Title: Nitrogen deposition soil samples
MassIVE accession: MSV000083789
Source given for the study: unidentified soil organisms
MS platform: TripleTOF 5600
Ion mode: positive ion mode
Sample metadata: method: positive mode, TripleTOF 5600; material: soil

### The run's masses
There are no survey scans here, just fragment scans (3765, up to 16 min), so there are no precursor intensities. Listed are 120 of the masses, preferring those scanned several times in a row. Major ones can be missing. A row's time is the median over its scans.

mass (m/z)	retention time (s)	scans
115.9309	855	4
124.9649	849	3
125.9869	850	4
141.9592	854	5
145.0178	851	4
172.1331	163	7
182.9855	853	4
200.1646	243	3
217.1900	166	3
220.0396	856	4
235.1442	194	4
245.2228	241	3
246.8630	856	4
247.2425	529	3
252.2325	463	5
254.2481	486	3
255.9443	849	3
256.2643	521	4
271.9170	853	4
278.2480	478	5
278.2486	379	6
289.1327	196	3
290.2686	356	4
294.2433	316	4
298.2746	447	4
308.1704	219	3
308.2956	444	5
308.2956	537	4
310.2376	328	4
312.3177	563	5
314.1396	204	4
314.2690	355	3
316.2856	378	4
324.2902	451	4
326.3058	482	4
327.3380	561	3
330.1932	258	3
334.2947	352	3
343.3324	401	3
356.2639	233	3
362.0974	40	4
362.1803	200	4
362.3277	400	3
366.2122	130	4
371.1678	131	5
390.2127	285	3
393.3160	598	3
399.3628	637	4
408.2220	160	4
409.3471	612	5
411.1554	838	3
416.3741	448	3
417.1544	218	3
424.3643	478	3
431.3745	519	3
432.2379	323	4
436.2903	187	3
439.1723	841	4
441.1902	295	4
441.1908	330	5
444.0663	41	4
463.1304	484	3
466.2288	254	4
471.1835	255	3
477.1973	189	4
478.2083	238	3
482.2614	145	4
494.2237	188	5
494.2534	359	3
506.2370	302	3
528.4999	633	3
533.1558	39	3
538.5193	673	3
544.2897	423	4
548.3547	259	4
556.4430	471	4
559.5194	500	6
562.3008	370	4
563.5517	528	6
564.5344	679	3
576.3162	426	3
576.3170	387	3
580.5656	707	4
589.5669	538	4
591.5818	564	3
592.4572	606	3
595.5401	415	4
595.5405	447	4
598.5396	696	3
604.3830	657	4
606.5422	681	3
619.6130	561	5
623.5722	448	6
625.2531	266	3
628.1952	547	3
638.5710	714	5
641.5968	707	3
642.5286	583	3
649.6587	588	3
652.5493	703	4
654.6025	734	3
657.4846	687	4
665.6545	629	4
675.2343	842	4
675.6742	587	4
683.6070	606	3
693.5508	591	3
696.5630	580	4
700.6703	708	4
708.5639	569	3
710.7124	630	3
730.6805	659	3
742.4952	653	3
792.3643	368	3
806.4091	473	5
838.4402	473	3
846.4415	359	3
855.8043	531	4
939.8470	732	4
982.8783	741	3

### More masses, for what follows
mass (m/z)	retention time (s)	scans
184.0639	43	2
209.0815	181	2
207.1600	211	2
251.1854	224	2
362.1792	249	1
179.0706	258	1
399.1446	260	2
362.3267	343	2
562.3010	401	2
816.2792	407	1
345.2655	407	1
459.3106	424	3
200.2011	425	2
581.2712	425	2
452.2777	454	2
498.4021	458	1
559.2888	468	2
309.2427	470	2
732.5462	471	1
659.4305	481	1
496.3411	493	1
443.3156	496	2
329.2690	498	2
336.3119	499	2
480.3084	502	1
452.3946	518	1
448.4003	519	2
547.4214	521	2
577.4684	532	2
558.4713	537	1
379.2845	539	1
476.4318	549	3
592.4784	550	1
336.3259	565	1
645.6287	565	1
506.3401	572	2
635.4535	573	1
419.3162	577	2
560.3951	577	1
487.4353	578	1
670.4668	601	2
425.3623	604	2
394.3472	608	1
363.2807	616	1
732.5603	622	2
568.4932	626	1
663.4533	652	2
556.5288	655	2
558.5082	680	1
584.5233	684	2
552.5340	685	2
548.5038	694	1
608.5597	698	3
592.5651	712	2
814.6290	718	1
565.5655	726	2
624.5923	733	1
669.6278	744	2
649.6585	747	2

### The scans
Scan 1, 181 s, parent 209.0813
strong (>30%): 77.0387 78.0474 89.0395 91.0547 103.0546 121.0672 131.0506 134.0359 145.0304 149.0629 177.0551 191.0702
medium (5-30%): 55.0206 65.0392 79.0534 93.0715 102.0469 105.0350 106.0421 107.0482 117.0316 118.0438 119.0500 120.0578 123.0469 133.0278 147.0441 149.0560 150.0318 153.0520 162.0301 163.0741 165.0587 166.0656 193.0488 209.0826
Level 3: C11H12O4 | [M+H]+ | Sinapaldehyde or isomer | COc1cc(C=CC=O)cc(OC)c1O.
Peaks:
209.0826: precursor
193.0488: C10H9O4+ loss of CH4
191.0702: C11H11O3+ loss of H2O
177.0551: C10H9O3+ loss of CH4O
163.0741: C10H11O2+ loss of CH2O2
147.0441: C9H7O2+ loss of C2H6O2
133.0278: C8H5O2+ loss of C3H8O2
131.0506: C9H7O+ loss of C2H6O3
107.0482: C7H7O+ loss of C4H6O3
103.0546: C8H7+ loss of C3H6O4
93.0715: C7H9+ loss of C4H4O4
91.0547: C7H7+ loss of C4H6O4
89.0395: C7H5+ loss of C4H8O4
77.0387: C6H5+ loss of C5H8O4

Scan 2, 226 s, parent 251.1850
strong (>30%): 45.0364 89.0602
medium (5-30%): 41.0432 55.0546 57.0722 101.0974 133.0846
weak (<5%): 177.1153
Tentatively Tetraethyleneglycol monobutyl ether, CCCCOCCOCCOCCOCCO or a related isomer (C12H26O5, [M+H]+). Confidence 0.58. Class: Organooxygen compounds.
Peaks:
133.0846: C6H13O3+ loss of C6H14O2
101.0974: C6H13O+ loss of C6H14O4
89.0602: C4H9O2+ loss of C8H18O3
55.0546: C4H7+
Candidates for C12H26O5 [M+H]+, with the chance of each:
Tetraethyleneglycol monobutyl ether, CCCCOCCOCCOCCOCCO 0.36
none of these 0.64

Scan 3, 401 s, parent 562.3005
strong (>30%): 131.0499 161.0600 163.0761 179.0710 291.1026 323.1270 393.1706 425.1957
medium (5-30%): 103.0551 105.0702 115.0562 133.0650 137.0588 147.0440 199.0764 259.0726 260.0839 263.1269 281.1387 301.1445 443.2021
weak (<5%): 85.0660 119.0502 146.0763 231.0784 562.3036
Tentatively COc1cc(C(O)C(COC(=O)CC(C)C)Oc2ccc(C=CCOC(=O)CC(C)C)cc2OC)ccc1O or a related isomer (C30H40O9, [M+NH4]+). Confidence 0.51.
Peaks:
562.3036: precursor
301.1445: C18H21O4+
291.1026: C19H15O3+
281.1387: C15H21O5+
263.1269: C15H19O4+
199.0764: C13H11O2+
179.0710: C10H11O3+
163.0761: C10H11O2+
161.0600: C10H9O2+
147.0440: C9H7O2+
137.0588: C8H9O2+
133.0650: C9H9O+
131.0499: C9H7O+
119.0502: C8H7O+
105.0702: C8H9+
103.0551: C8H7+
85.0660: C5H9O+
Candidates for C30H40O9 [M+NH4]+, with the chance of each:
COc1cc(C(O)C(COC(=O)CC(C)C)Oc2ccc(C=CCOC(=O)CC(C)C)cc2OC)ccc1O 0.41
none of these 0.59

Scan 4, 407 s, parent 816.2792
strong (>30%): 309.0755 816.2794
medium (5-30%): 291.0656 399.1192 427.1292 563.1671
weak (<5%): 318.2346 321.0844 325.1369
[M+NH4]+ of C50H38O10; best candidate, uncertain: O=C(Cc1ccccc1)Oc1c(OC(=O)Cc2ccccc2)c(-c2ccc(O)cc2)c(OC(=O)Cc2ccccc2)c(OC(=O)Cc2ccccc2)c1-c1ccc(O)cc1. Confidence 0.50.
Peaks:
816.2794: precursor
309.0755: C18H13O5+
291.0656: C18H11O4+
Candidates for C50H38O10 [M+NH4]+, with the chance of each:
O=C(Cc1ccccc1)Oc1c(OC(=O)Cc2ccccc2)c(-c2ccc(O)cc2)c(OC(=O)Cc2ccccc2)c(OC(=O)Cc2ccccc2)c1-c1ccc(O)cc1 0.50
none of these 0.50

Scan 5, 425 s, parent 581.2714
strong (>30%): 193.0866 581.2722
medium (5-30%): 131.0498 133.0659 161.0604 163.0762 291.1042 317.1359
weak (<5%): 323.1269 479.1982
[M+Na]+ of C31H42O9; best candidate, uncertain: COc1cc(C(OC)C(COC(=O)CC(C)C)Oc2ccc(C=CCOC(=O)CC(C)C)cc2OC)ccc1O. Confidence 0.53.
Peaks:
581.2722: precursor
193.0866: C11H13O3+
163.0762: C10H11O2+
161.0604: C10H9O2+
133.0659: C9H9O+
131.0498: C9H7O+
Candidates for C31H42O9 [M+Na]+, with the chance of each:
COc1cc(C(OC)C(COC(=O)CC(C)C)Oc2ccc(C=CCOC(=O)CC(C)C)cc2OC)ccc1O 0.53
none of these 0.47

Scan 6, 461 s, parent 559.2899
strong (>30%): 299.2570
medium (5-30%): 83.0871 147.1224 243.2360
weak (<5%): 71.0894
A weak lead: LPI 15:0, C24H47O12P, [M+H]+. This scan alone may not settle the call. Confidence 0.69.
Peaks:
299.2570: C18H35O3+
83.0871: C6H11+

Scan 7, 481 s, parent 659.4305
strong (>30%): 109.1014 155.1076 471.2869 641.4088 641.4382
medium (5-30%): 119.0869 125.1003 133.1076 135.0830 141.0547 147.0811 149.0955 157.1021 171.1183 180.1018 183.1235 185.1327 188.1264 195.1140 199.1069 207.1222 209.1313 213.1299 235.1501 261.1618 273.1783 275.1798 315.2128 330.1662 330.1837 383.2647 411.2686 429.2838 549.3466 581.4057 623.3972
[M+H]+ of C42H58O6; best candidate, uncertain: Fucoxanthin, CC(=O)OC1CC(C)(C)C(=C=CC(C)=CC=CC(C)=CC=CC=C(C)C=CC=C(C)C(=O)CC23OC2(C)CC(O)CC3(C)C)C(C)(O)C1. Confidence 0.58.
Peaks:
581.4057: C40H53O3+ loss of C2H6O3
471.2869: C32H39O3+ loss of C10H20O3
429.2838: C30H37O2+
411.2686: C30H35O+
315.2128: C24H27+
275.1798: C21H23+
261.1618: C20H21+
235.1501: C18H19+
213.1299: C15H17O+
209.1313: C16H17+
207.1222: C9H19O5+
185.1327: C14H17+
171.1183: C13H15+
157.1021: C12H13+
155.1076: C9H15O2+
149.0955: C10H13O+
147.0811: C10H11O+
141.0547: C7H9O3+
119.0869: C9H11+
109.1014: C8H13+
Candidates for C42H58O6 [M+H]+, with the chance of each:
Fucoxanthin, CC(=O)OC1CC(C)(C)C(=C=CC(C)=CC=CC(C)=CC=CC=C(C)C=CC=C(C)C(=O)CC23OC2(C)CC(O)CC3(C)C)C(C)(O)C1 0.58
COC(=O)C1CC(C)(C)C(=C=CC(C)=CC=CC(C)=CC=CC=C(C)C=CC=C(C)C(=O)CC23OC2(C)CC(O)CC3(C)C)C(C)(O)C1 0.05
none of these 0.37

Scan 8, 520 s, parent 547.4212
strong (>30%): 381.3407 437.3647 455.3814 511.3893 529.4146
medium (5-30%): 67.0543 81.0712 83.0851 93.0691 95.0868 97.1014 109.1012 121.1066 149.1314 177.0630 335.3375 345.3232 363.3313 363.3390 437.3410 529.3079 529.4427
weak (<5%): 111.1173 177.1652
Tentatively bis(2,3-dihydroxypropyl) tetracosanedioate, O=C(CCCCCCCCCCCCCCCCCCCCCCC(=O)OCC(O)CO)OCC(O)CO or a related isomer (C30H58O8, [M+H]+). Confidence 0.51.
Peaks:
529.4146: C30H57O7+ loss of H2O
437.3647: C27H49O4+
381.3407: C24H45O3+ loss of C6H14O5
177.1652: C13H21+
149.1314: C11H17+
111.1173: C8H15+
109.1012: C8H13+
97.1014: C7H13+
95.0868: C7H11+
93.0691: C7H9+
83.0851: C6H11+
81.0712: C6H9+
67.0543: C5H7+
Candidates for C30H58O8 [M+H]+, with the chance of each:
bis(2,3-dihydroxypropyl) tetracosanedioate, O=C(CCCCCCCCCCCCCCCCCCCCCCC(=O)OCC(O)CO)OCC(O)CO 0.36
none of these 0.64

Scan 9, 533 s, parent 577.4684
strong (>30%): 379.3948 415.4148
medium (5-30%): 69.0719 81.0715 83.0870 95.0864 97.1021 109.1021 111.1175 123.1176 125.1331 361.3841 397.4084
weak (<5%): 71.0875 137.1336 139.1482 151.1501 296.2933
Level 3: C32H64O8 | [M+H]+ | C(CCCCCCCCCCCCC(O)CCOC1OC(CO)C(O)C(O)C1O)CCCCCCCCC(C)O or isomer The spectrum does not place double bonds or branches.
Peaks:
415.4148: C26H55O3+ loss of C6H10O5
397.4084: C26H53O2+ loss of C6H12O6
379.3948: C26H51O+ loss of C6H14O7
139.1482: C10H19+
137.1336: C10H17+
125.1331: C9H17+
123.1176: C9H15+
111.1175: C8H15+
109.1021: C8H13+
97.1021: C7H13+
95.0864: C7H11+

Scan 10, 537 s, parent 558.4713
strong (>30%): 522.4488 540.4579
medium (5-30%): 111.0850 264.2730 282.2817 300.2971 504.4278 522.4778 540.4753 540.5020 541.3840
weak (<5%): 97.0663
A weak lead: Cer 32:1;O5, C32H63NO6, [M+H]+. Confidence 0.72.
Peaks:
540.4579: C32H62NO5+ loss of H2O
522.4488: C32H60NO4+ loss of 2 H2O
504.4278: C28H58NO6+ loss of C4H6
282.2817: C18H36NO+
97.0663: C6H9O+

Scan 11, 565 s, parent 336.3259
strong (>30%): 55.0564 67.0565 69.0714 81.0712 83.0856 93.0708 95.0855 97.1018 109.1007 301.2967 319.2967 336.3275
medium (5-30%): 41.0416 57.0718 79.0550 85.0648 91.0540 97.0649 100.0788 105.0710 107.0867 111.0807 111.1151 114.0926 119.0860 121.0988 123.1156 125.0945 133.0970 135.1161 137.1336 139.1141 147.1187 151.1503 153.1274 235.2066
A weak lead: FA 22:2 amide, C22H41NO, [M+H]+. Confidence 0.90.
Peaks:
336.3275: precursor
235.2066: C16H27O+ loss of C6H15N
153.1274: C10H17O+ loss of C12H25N
137.1336: C10H17+ loss of C12H25NO
135.1161: C10H15+
123.1156: C9H15+
119.0860: C9H11+
114.0926: C6H12NO+
111.0807: C7H11O+
109.1007: C8H13+
107.0867: C8H11+
105.0710: C8H9+
97.1018: C7H13+
97.0649: C6H9O+
95.0855: C7H11+
93.0708: C7H9+
91.0540: C7H7+
85.0648: C5H9O+
83.0856: C6H11+
81.0712: C6H9+
79.0550: C6H7+
69.0714: C5H9+

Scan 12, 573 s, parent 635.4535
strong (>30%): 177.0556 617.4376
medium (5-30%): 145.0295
Tentatively COc1cc(C=CC(=O)OCCCCCCCCCCCCCCCCCCCCCCCC(=O)OCC(O)CO)ccc1O or a related isomer (C37H62O8, [M+H]+). Confidence 0.51.
Peaks:
617.4376: C37H61O7+ loss of H2O
177.0556: C10H9O3+
145.0295: C9H5O2+
Candidates for C37H62O8 [M+H]+, with the chance of each:
COc1cc(C=CC(=O)OCCCCCCCCCCCCCCCCCCCCCCCC(=O)OCC(O)CO)ccc1O 0.36
COc1cc(C=CC(=O)OCC(O)COC(=O)CCCCCCCCCCCCCCCCCCCCCCCO)ccc1O (in silico) 0.04
none of these 0.60

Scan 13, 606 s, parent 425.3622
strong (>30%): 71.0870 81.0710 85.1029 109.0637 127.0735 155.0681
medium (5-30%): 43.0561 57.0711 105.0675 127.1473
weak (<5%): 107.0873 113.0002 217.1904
[M+H]+, C26H48O4, CC(C)CCCCCCOC(=O)C1CCCCC1C(=O)OCCCCCCC(C)C, DINCH [level 2].
Peaks:
127.1473: C9H19+ (*CCCCCCC(C)C)
109.0637: C7H9O+
85.1029: C6H13+ (*CCCC(C)C)
81.0710: C6H9+
71.0870: C5H11+ (*CCC(C)C)
57.0711: C4H9+ (*CC(C)C)

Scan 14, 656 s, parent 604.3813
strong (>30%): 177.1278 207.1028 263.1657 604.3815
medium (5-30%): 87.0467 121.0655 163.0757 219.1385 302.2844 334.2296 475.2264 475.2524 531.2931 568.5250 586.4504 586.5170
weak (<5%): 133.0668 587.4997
Cc1cc(CCC(=O)OCCOCCOCCOC(=O)CCc2cc(C)c(O)c(C(C)(C)C)c2)cc(C(C)(C)C)c1O or a close isomer (C34H50O8, [M+NH4]+). Confidence 0.94.
Peaks:
604.3815: precursor
531.2931: C30H43O8+ loss of C4H11N
302.2844: C21H36N+
263.1657: C16H23O3+
219.1385: C14H19O2+
207.1028: C12H15O3+
177.1278: C12H17O+
163.0757: C10H11O2+
121.0655: C8H9O+
Candidates for C34H50O8 [M+NH4]+, with the chance of each:
Cc1cc(CCC(=O)OCCOCCOCCOC(=O)CCc2cc(C)c(O)c(C(C)(C)C)c2)cc(C(C)(C)C)c1O 0.39
Cc1cc(O)c(C(C)(C)C)cc1CCC(=O)OCCOCCOCCOC(=O)CCc1cc(C(C)(C)C)c(O)cc1C 0.05
none of these 0.56

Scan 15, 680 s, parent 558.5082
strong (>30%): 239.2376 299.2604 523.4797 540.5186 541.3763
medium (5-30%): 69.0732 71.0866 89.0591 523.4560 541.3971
diacylglycerol; DG 15:0_15:0; C33H64O5; [M+NH4]+.
Peaks:
299.2604: C18H35O3+
239.2376: C16H31O+
71.0866: C5H11+

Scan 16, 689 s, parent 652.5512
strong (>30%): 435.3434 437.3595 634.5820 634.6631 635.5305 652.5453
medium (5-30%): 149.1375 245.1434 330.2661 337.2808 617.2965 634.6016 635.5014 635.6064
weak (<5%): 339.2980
[M+NH4]+ of TG 36:2, C39H70O6 (rule-based lipid annotation).
Peaks:
652.5453: precursor
635.5305: C39H71O6+ loss of NH3
437.3595: C27H49O4+
435.3434: C27H47O4+
330.2661: C18H36NO4+

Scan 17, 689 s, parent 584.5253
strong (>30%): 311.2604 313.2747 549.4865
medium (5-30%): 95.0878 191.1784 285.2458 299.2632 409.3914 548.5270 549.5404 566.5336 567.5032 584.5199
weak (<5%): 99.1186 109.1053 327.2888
DG 16:0_16:1, C35H66O5, [M+NH4]+; diacylglycerol by its class-specific fragments.
Peaks:
584.5199: precursor
567.5032: C35H67O5+ loss of NH3
549.4865: C35H65O4+ loss of H2O + NH3
327.2888: C20H39O3+
313.2747: C19H37O3+
311.2604: C19H35O3+
191.1784: C14H23+

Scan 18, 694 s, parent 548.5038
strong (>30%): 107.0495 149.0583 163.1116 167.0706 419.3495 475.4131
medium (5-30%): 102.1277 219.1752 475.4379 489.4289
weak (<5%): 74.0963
Likely Irganox 1076, CCCCCCCCCCCCCCCCCCOC(=O)CCc1cc(C(C)(C)C)c(O)c(C(C)(C)C)c1 or a close isomer (C35H62O3, [M+NH4]+). Confidence 0.72.
Peaks:
489.4289: C32H57O3+ loss of C3H9N
475.4131: C31H55O3+ loss of C4H11N
419.3495: C27H47O3+ loss of C8H19N
219.1752: C15H23O+
167.0706: C9H11O3+
163.1116: C11H15O+
107.0495: C7H7O+

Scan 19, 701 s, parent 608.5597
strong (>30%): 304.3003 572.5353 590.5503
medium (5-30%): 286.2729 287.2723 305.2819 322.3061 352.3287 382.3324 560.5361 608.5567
Likely the lipid Cer 38:2;O3 (C38H73NO4, [M+H]+). Confidence 0.83.
Peaks:
608.5567: precursor
590.5503: C38H72NO3+ loss of H2O
560.5361: C37H70NO2+ loss of CH4O2
382.3324: C23H44NO3+
305.2819: C21H37O+
304.3003: C21H38N+
287.2723: C21H35+
286.2729: C17H36NO2+

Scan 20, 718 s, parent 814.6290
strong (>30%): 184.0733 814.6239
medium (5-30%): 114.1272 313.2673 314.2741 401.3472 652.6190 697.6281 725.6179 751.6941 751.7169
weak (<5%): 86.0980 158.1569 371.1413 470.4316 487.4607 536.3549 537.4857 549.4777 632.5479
phosphatidylcholine; PC 38:2; C46H88NO8P; [M+H]+.
Peaks:
814.6239: precursor
697.6281: C43H86O4P+ loss of C3H3NO4
184.0733: C5H15NO4P+
114.1272: C7H16N+
86.0980: C5H12N+

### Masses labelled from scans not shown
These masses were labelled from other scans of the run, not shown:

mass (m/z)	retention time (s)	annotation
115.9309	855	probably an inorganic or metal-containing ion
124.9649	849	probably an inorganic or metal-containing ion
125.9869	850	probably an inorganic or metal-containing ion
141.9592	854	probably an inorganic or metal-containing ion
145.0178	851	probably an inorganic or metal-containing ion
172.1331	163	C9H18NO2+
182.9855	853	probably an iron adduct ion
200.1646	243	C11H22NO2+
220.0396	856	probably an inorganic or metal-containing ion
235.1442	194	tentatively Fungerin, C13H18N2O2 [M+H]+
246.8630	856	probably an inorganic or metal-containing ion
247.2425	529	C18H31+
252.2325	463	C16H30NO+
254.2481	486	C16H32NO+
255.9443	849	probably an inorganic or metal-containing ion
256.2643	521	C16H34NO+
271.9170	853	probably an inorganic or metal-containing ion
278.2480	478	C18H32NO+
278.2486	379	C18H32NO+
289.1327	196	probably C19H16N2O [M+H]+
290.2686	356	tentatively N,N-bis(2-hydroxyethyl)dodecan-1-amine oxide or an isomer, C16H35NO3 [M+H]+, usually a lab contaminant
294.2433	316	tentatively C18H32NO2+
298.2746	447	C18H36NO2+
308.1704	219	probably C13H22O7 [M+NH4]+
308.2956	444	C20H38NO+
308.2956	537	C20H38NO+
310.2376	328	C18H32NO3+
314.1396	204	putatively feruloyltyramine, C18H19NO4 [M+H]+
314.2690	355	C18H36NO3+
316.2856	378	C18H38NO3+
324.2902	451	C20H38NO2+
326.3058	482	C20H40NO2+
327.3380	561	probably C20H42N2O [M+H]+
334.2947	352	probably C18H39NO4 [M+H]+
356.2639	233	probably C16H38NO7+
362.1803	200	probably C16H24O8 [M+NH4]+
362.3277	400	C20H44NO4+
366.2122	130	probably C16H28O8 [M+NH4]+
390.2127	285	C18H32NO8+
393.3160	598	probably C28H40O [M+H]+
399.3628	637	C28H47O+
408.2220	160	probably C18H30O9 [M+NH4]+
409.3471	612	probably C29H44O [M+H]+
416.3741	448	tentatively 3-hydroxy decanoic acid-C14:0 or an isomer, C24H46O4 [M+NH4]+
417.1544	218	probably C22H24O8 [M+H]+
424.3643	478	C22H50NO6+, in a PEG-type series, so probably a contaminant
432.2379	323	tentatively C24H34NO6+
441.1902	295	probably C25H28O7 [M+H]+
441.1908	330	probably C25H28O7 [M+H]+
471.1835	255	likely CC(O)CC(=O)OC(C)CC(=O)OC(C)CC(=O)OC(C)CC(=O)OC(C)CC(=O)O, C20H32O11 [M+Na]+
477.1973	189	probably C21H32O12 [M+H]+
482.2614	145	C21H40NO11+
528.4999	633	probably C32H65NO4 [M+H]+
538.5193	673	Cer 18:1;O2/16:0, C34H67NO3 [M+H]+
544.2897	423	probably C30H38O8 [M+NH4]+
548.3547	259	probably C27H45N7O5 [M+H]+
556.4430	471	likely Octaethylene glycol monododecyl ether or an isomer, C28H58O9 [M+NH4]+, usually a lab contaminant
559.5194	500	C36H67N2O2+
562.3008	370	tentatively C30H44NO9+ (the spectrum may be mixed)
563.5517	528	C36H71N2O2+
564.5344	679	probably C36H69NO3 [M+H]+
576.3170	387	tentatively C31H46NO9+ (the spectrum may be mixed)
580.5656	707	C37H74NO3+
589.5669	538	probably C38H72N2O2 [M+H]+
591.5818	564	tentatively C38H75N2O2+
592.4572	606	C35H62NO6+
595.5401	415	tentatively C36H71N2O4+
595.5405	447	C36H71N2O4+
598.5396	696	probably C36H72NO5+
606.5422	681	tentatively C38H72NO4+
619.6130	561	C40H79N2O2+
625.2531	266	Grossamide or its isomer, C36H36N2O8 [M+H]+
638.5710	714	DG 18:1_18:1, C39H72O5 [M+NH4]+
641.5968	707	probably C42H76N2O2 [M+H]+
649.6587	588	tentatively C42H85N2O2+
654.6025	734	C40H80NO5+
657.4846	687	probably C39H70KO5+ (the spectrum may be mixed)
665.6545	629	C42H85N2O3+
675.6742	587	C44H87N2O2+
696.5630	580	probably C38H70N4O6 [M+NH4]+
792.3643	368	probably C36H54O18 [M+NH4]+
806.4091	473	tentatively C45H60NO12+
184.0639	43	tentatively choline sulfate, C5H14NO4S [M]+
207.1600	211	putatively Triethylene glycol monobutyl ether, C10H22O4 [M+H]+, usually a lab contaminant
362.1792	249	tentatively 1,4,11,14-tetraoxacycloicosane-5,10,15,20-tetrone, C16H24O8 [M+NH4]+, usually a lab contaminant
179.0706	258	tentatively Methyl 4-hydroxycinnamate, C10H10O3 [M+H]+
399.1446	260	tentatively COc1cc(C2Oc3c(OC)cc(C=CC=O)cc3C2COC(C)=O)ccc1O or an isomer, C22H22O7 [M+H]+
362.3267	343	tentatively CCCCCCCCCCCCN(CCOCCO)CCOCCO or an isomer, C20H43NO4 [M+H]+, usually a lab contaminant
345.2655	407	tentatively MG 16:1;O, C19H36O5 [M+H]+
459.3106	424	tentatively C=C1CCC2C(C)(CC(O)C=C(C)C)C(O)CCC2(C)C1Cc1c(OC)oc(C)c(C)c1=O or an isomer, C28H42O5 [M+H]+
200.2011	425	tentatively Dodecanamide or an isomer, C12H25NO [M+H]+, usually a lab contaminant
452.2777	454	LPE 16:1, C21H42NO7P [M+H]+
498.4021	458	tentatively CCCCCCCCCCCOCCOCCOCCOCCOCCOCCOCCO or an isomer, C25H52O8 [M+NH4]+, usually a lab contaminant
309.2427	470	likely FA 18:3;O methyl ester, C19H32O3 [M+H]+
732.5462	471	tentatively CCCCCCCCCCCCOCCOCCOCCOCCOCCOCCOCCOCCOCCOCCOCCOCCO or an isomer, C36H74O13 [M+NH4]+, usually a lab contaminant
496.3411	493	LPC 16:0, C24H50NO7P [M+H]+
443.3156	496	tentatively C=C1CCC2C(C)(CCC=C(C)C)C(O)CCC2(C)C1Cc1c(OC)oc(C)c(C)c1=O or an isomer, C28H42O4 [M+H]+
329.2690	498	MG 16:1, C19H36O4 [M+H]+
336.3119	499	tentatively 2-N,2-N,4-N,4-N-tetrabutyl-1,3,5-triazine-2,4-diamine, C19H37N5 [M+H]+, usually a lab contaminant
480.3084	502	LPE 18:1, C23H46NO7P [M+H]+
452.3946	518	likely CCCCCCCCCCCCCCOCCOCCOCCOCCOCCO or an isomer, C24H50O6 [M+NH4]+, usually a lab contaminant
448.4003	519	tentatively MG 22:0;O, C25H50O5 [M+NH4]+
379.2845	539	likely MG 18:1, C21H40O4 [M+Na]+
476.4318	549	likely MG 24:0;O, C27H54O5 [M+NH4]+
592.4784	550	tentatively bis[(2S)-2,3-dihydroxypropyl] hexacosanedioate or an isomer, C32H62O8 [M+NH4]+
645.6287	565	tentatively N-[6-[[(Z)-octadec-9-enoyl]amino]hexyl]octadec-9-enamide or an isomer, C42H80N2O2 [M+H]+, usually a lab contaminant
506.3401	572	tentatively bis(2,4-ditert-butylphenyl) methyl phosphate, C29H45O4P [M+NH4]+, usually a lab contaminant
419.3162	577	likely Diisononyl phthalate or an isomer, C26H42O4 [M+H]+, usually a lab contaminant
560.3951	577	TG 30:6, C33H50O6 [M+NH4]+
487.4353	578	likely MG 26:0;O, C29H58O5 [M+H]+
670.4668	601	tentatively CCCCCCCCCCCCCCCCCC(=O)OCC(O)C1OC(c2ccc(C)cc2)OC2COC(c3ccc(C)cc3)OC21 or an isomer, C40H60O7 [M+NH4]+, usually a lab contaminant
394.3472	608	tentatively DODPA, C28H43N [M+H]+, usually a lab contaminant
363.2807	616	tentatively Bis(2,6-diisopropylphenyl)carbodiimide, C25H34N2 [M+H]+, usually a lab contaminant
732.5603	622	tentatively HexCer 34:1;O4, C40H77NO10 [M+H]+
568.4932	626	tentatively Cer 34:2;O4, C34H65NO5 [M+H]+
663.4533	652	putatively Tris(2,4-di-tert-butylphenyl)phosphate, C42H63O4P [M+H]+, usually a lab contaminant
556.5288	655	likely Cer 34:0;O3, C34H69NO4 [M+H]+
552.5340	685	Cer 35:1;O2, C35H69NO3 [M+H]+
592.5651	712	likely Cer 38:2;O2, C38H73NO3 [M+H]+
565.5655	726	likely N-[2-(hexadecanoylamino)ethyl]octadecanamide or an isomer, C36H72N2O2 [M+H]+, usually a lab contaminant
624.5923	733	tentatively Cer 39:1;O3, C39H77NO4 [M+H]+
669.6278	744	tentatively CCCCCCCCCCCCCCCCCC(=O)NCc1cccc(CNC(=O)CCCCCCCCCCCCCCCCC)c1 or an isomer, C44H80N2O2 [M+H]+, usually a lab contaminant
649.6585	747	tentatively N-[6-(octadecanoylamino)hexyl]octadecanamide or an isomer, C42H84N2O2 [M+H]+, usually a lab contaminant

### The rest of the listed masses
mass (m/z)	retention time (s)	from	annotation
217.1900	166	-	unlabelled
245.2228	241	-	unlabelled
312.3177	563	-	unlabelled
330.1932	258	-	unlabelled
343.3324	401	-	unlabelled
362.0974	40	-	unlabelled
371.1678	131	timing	probably [M+Na]+ of the molecule that gives 366.2122 (C16H28O8)
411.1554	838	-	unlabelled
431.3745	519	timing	probably [M+H]+ of the molecule that gives 448.4003 (tentatively MG 22:0;O)
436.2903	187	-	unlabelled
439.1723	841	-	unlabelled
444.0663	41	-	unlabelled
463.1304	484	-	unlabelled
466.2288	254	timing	probably [M+NH4]+ of the molecule that gives 471.1835 (C20H32O11)
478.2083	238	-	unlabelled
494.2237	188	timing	probably [M+NH4]+ of the molecule that gives 477.1973 (C21H32O12)
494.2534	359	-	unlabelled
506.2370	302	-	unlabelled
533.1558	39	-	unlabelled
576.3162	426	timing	probably [M+NH4]+ of the molecule that gives 581.2712 (C31H42O9)
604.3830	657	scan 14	Cc1cc(CCC(=O)OCCOCCOCCOC(=O)CCc2cc(C)c(O)c(C(C)(C)C)c2)cc(C(C)(C)C)c1O or an isomer, C34H50O8 [M+NH4]+, usually a lab contaminant
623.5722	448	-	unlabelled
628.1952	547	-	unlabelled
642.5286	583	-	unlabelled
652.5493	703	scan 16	TG 36:2, C39H70O6 [M+NH4]+
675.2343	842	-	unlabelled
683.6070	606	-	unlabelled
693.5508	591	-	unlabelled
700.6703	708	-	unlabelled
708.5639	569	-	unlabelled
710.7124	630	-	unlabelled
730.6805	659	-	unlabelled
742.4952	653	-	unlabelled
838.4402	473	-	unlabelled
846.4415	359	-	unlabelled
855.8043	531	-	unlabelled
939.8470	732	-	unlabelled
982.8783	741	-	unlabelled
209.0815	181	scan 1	tentatively Sinapaldehyde or an isomer, C11H12O4 [M+H]+
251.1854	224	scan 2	tentatively Tetraethyleneglycol monobutyl ether or an isomer, C12H26O5 [M+H]+, usually a lab contaminant
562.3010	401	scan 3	tentatively COc1cc(C(O)C(COC(=O)CC(C)C)Oc2ccc(C=CCOC(=O)CC(C)C)cc2OC)ccc1O or an isomer, C30H40O9 [M+NH4]+
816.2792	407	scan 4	tentatively O=C(Cc1ccccc1)Oc1c(OC(=O)Cc2ccccc2)c(-c2ccc(O)cc2)c(OC(=O)Cc2ccccc2)c(OC(=O)Cc2ccccc2)c1-c1ccc(O)cc1, C50H38O10 [M+NH4]+
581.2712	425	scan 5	tentatively COc1cc(C(OC)C(COC(=O)CC(C)C)Oc2ccc(C=CCOC(=O)CC(C)C)cc2OC)ccc1O, C31H42O9 [M+Na]+
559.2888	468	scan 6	tentatively LPI 15:0, C24H47O12P [M+H]+
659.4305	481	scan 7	tentatively Fucoxanthin, C42H58O6 [M+H]+
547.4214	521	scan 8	tentatively bis(2,3-dihydroxypropyl) tetracosanedioate or an isomer, C30H58O8 [M+H]+
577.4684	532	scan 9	tentatively CC(O)CCCCCCCCCCCCCCCCCCCCCC(O)CCOC1OC(CO)C(O)C(O)C1O or an isomer, C32H64O8 [M+H]+
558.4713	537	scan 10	tentatively Cer 32:1;O5, C32H63NO6 [M+H]+
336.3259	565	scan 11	tentatively FA 22:2 amide, C22H41NO [M+H]+, usually a lab contaminant
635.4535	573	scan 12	tentatively COc1cc(C=CC(=O)OCCCCCCCCCCCCCCCCCCCCCCCC(=O)OCC(O)CO)ccc1O or an isomer, C37H62O8 [M+H]+
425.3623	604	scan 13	putatively DINCH, C26H48O4 [M+H]+, usually a lab contaminant
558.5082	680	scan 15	DG 15:0_15:0, C33H64O5 [M+NH4]+
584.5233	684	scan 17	DG 16:0_16:1, C35H66O5 [M+NH4]+
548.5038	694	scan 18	likely Irganox 1076 or an isomer, C35H62O3 [M+NH4]+, usually a lab contaminant
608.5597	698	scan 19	likely Cer 38:2;O3, C38H73NO4 [M+H]+
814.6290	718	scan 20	PC 38:2, C46H88NO8P [M+H]+

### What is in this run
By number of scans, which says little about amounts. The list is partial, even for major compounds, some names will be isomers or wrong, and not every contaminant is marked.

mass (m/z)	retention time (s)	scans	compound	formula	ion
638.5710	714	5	DG 18:1_18:1	C39H72O5	[M+NH4]+
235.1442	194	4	tentatively Fungerin	C13H18N2O2	[M+H]+
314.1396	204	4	putatively feruloyltyramine	C18H19NO4	[M+H]+
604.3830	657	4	Cc1cc(CCC(=O)OCCOCCOCCOC(=O)CCc2cc(C)c(O)c(C(C)(C)C)c2)cc(C(C)(C)C)c1O or an isomer, usually a lab contaminant	C34H50O8	[M+NH4]+
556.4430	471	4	likely Octaethylene glycol monododecyl ether or an isomer, usually a lab contaminant	C28H58O9	[M+NH4]+
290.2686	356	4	tentatively N,N-bis(2-hydroxyethyl)dodecan-1-amine oxide or an isomer, usually a lab contaminant	C16H35NO3	[M+H]+
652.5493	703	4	TG 36:2	C39H70O6	[M+NH4]+
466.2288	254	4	likely CC(O)CC(=O)OC(C)CC(=O)OC(C)CC(=O)OC(C)CC(=O)OC(C)CC(=O)O	C20H32O11	probably [M+NH4]+
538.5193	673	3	Cer 18:1;O2/16:0	C34H67NO3	[M+H]+
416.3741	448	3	tentatively 3-hydroxy decanoic acid-C14:0 or an isomer	C24H46O4	[M+NH4]+
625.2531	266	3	Grossamide or its isomer	C36H36N2O8	[M+H]+
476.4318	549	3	likely MG 24:0;O	C27H54O5	[M+NH4]+
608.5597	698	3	likely Cer 38:2;O3	C38H73NO4	[M+H]+
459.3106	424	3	tentatively C=C1CCC2C(C)(CC(O)C=C(C)C)C(O)CCC2(C)C1Cc1c(OC)oc(C)c(C)c1=O or an isomer	C28H42O5	[M+H]+
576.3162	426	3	tentatively COc1cc(C(OC)C(COC(=O)CC(C)C)Oc2ccc(C=CCOC(=O)CC(C)C)cc2OC)ccc1O	C31H42O9	probably [M+NH4]+
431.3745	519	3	tentatively MG 22:0;O	C25H50O5	probably [M+H]+
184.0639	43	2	tentatively choline sulfate	C5H14NO4S	[M]+
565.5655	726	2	likely N-[2-(hexadecanoylamino)ethyl]octadecanamide or an isomer, usually a lab contaminant	C36H72N2O2	[M+H]+
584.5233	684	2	DG 16:0_16:1	C35H66O5	[M+NH4]+
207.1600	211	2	putatively Triethylene glycol monobutyl ether, usually a lab contaminant	C10H22O4	[M+H]+
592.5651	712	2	likely Cer 38:2;O2	C38H73NO3	[M+H]+
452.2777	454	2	LPE 16:1	C21H42NO7P	[M+H]+
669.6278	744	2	tentatively CCCCCCCCCCCCCCCCCC(=O)NCc1cccc(CNC(=O)CCCCCCCCCCCCCCCCC)c1 or an isomer, usually a lab contaminant	C44H80N2O2	[M+H]+
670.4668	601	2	tentatively CCCCCCCCCCCCCCCCCC(=O)OCC(O)C1OC(c2ccc(C)cc2)OC2COC(c3ccc(C)cc3)OC21 or an isomer, usually a lab contaminant	C40H60O7	[M+NH4]+
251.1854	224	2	tentatively Tetraethyleneglycol monobutyl ether or an isomer, usually a lab contaminant	C12H26O5	[M+H]+
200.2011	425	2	tentatively Dodecanamide or an isomer, usually a lab contaminant	C12H25NO	[M+H]+
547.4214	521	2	tentatively bis(2,3-dihydroxypropyl) tetracosanedioate or an isomer	C30H58O8	[M+H]+
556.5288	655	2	likely Cer 34:0;O3	C34H69NO4	[M+H]+
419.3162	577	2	likely Diisononyl phthalate or an isomer, usually a lab contaminant	C26H42O4	[M+H]+
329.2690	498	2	MG 16:1	C19H36O4	[M+H]+
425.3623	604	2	putatively DINCH, usually a lab contaminant	C26H48O4	[M+H]+
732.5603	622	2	tentatively HexCer 34:1;O4	C40H77NO10	[M+H]+
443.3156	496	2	tentatively C=C1CCC2C(C)(CCC=C(C)C)C(O)CCC2(C)C1Cc1c(OC)oc(C)c(C)c1=O or an isomer	C28H42O4	[M+H]+
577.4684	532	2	tentatively CC(O)CCCCCCCCCCCCCCCCCCCCCC(O)CCOC1OC(CO)C(O)C(O)C1O or an isomer	C32H64O8	[M+H]+
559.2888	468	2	tentatively LPI 15:0	C24H47O12P	[M+H]+
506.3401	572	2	tentatively bis(2,4-ditert-butylphenyl) methyl phosphate, usually a lab contaminant	C29H45O4P	[M+NH4]+
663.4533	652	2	putatively Tris(2,4-di-tert-butylphenyl)phosphate, usually a lab contaminant	C42H63O4P	[M+H]+
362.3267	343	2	tentatively CCCCCCCCCCCCN(CCOCCO)CCOCCO or an isomer, usually a lab contaminant	C20H43NO4	[M+H]+
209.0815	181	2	tentatively Sinapaldehyde or an isomer	C11H12O4	[M+H]+
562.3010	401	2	tentatively COc1cc(C(O)C(COC(=O)CC(C)C)Oc2ccc(C=CCOC(=O)CC(C)C)cc2OC)ccc1O or an isomer	C30H40O9	[M+NH4]+
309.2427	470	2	likely FA 18:3;O methyl ester	C19H32O3	[M+H]+
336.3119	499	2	tentatively 2-N,2-N,4-N,4-N-tetrabutyl-1,3,5-triazine-2,4-diamine, usually a lab contaminant	C19H37N5	[M+H]+
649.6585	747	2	tentatively N-[6-(octadecanoylamino)hexyl]octadecanamide or an isomer, usually a lab contaminant	C42H84N2O2	[M+H]+
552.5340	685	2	Cer 35:1;O2	C35H69NO3	[M+H]+
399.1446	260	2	tentatively COc1cc(C2Oc3c(OC)cc(C=CC=O)cc3C2COC(C)=O)ccc1O or an isomer	C22H22O7	[M+H]+
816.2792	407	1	tentatively O=C(Cc1ccccc1)Oc1c(OC(=O)Cc2ccccc2)c(-c2ccc(O)cc2)c(OC(=O)Cc2ccccc2)c(OC(=O)Cc2ccccc2)c1-c1ccc(O)cc1	C50H38O10	[M+NH4]+
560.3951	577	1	TG 30:6	C33H50O6	[M+NH4]+
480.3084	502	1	LPE 18:1	C23H46NO7P	[M+H]+
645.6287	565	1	tentatively N-[6-[[(Z)-octadec-9-enoyl]amino]hexyl]octadec-9-enamide or an isomer, usually a lab contaminant	C42H80N2O2	[M+H]+
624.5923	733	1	tentatively Cer 39:1;O3	C39H77NO4	[M+H]+
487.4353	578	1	likely MG 26:0;O	C29H58O5	[M+H]+
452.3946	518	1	likely CCCCCCCCCCCCCCOCCOCCOCCOCCOCCO or an isomer, usually a lab contaminant	C24H50O6	[M+NH4]+
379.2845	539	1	likely MG 18:1	C21H40O4	[M+Na]+
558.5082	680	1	DG 15:0_15:0	C33H64O5	[M+NH4]+
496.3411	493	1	LPC 16:0	C24H50NO7P	[M+H]+
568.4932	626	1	tentatively Cer 34:2;O4	C34H65NO5	[M+H]+
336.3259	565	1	tentatively FA 22:2 amide, usually a lab contaminant	C22H41NO	[M+H]+
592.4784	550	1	tentatively bis[(2S)-2,3-dihydroxypropyl] hexacosanedioate or an isomer	C32H62O8	[M+NH4]+
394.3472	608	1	tentatively DODPA, usually a lab contaminant	C28H43N	[M+H]+
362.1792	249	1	tentatively 1,4,11,14-tetraoxacycloicosane-5,10,15,20-tetrone, usually a lab contaminant	C16H24O8	[M+NH4]+
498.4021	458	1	tentatively CCCCCCCCCCCOCCOCCOCCOCCOCCOCCOCCO or an isomer, usually a lab contaminant	C25H52O8	[M+NH4]+
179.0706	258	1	tentatively Methyl 4-hydroxycinnamate	C10H10O3	[M+H]+
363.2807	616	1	tentatively Bis(2,6-diisopropylphenyl)carbodiimide, usually a lab contaminant	C25H34N2	[M+H]+
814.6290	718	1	PC 38:2	C46H88NO8P	[M+H]+
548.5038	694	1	likely Irganox 1076 or an isomer, usually a lab contaminant	C35H62O3	[M+NH4]+
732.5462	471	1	tentatively CCCCCCCCCCCCOCCOCCOCCOCCOCCOCCOCCOCCOCCOCCOCCOCCO or an isomer, usually a lab contaminant	C36H74O13	[M+NH4]+
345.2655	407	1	tentatively MG 16:1;O	C19H36O5	[M+H]+
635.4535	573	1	tentatively COc1cc(C=CC(=O)OCCCCCCCCCCCCCCCCCCCCCCCC(=O)OCC(O)CO)ccc1O or an isomer	C37H62O8	[M+H]+
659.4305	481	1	tentatively Fucoxanthin	C42H58O6	[M+H]+
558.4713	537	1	tentatively Cer 32:1;O5	C32H63NO6	[M+H]+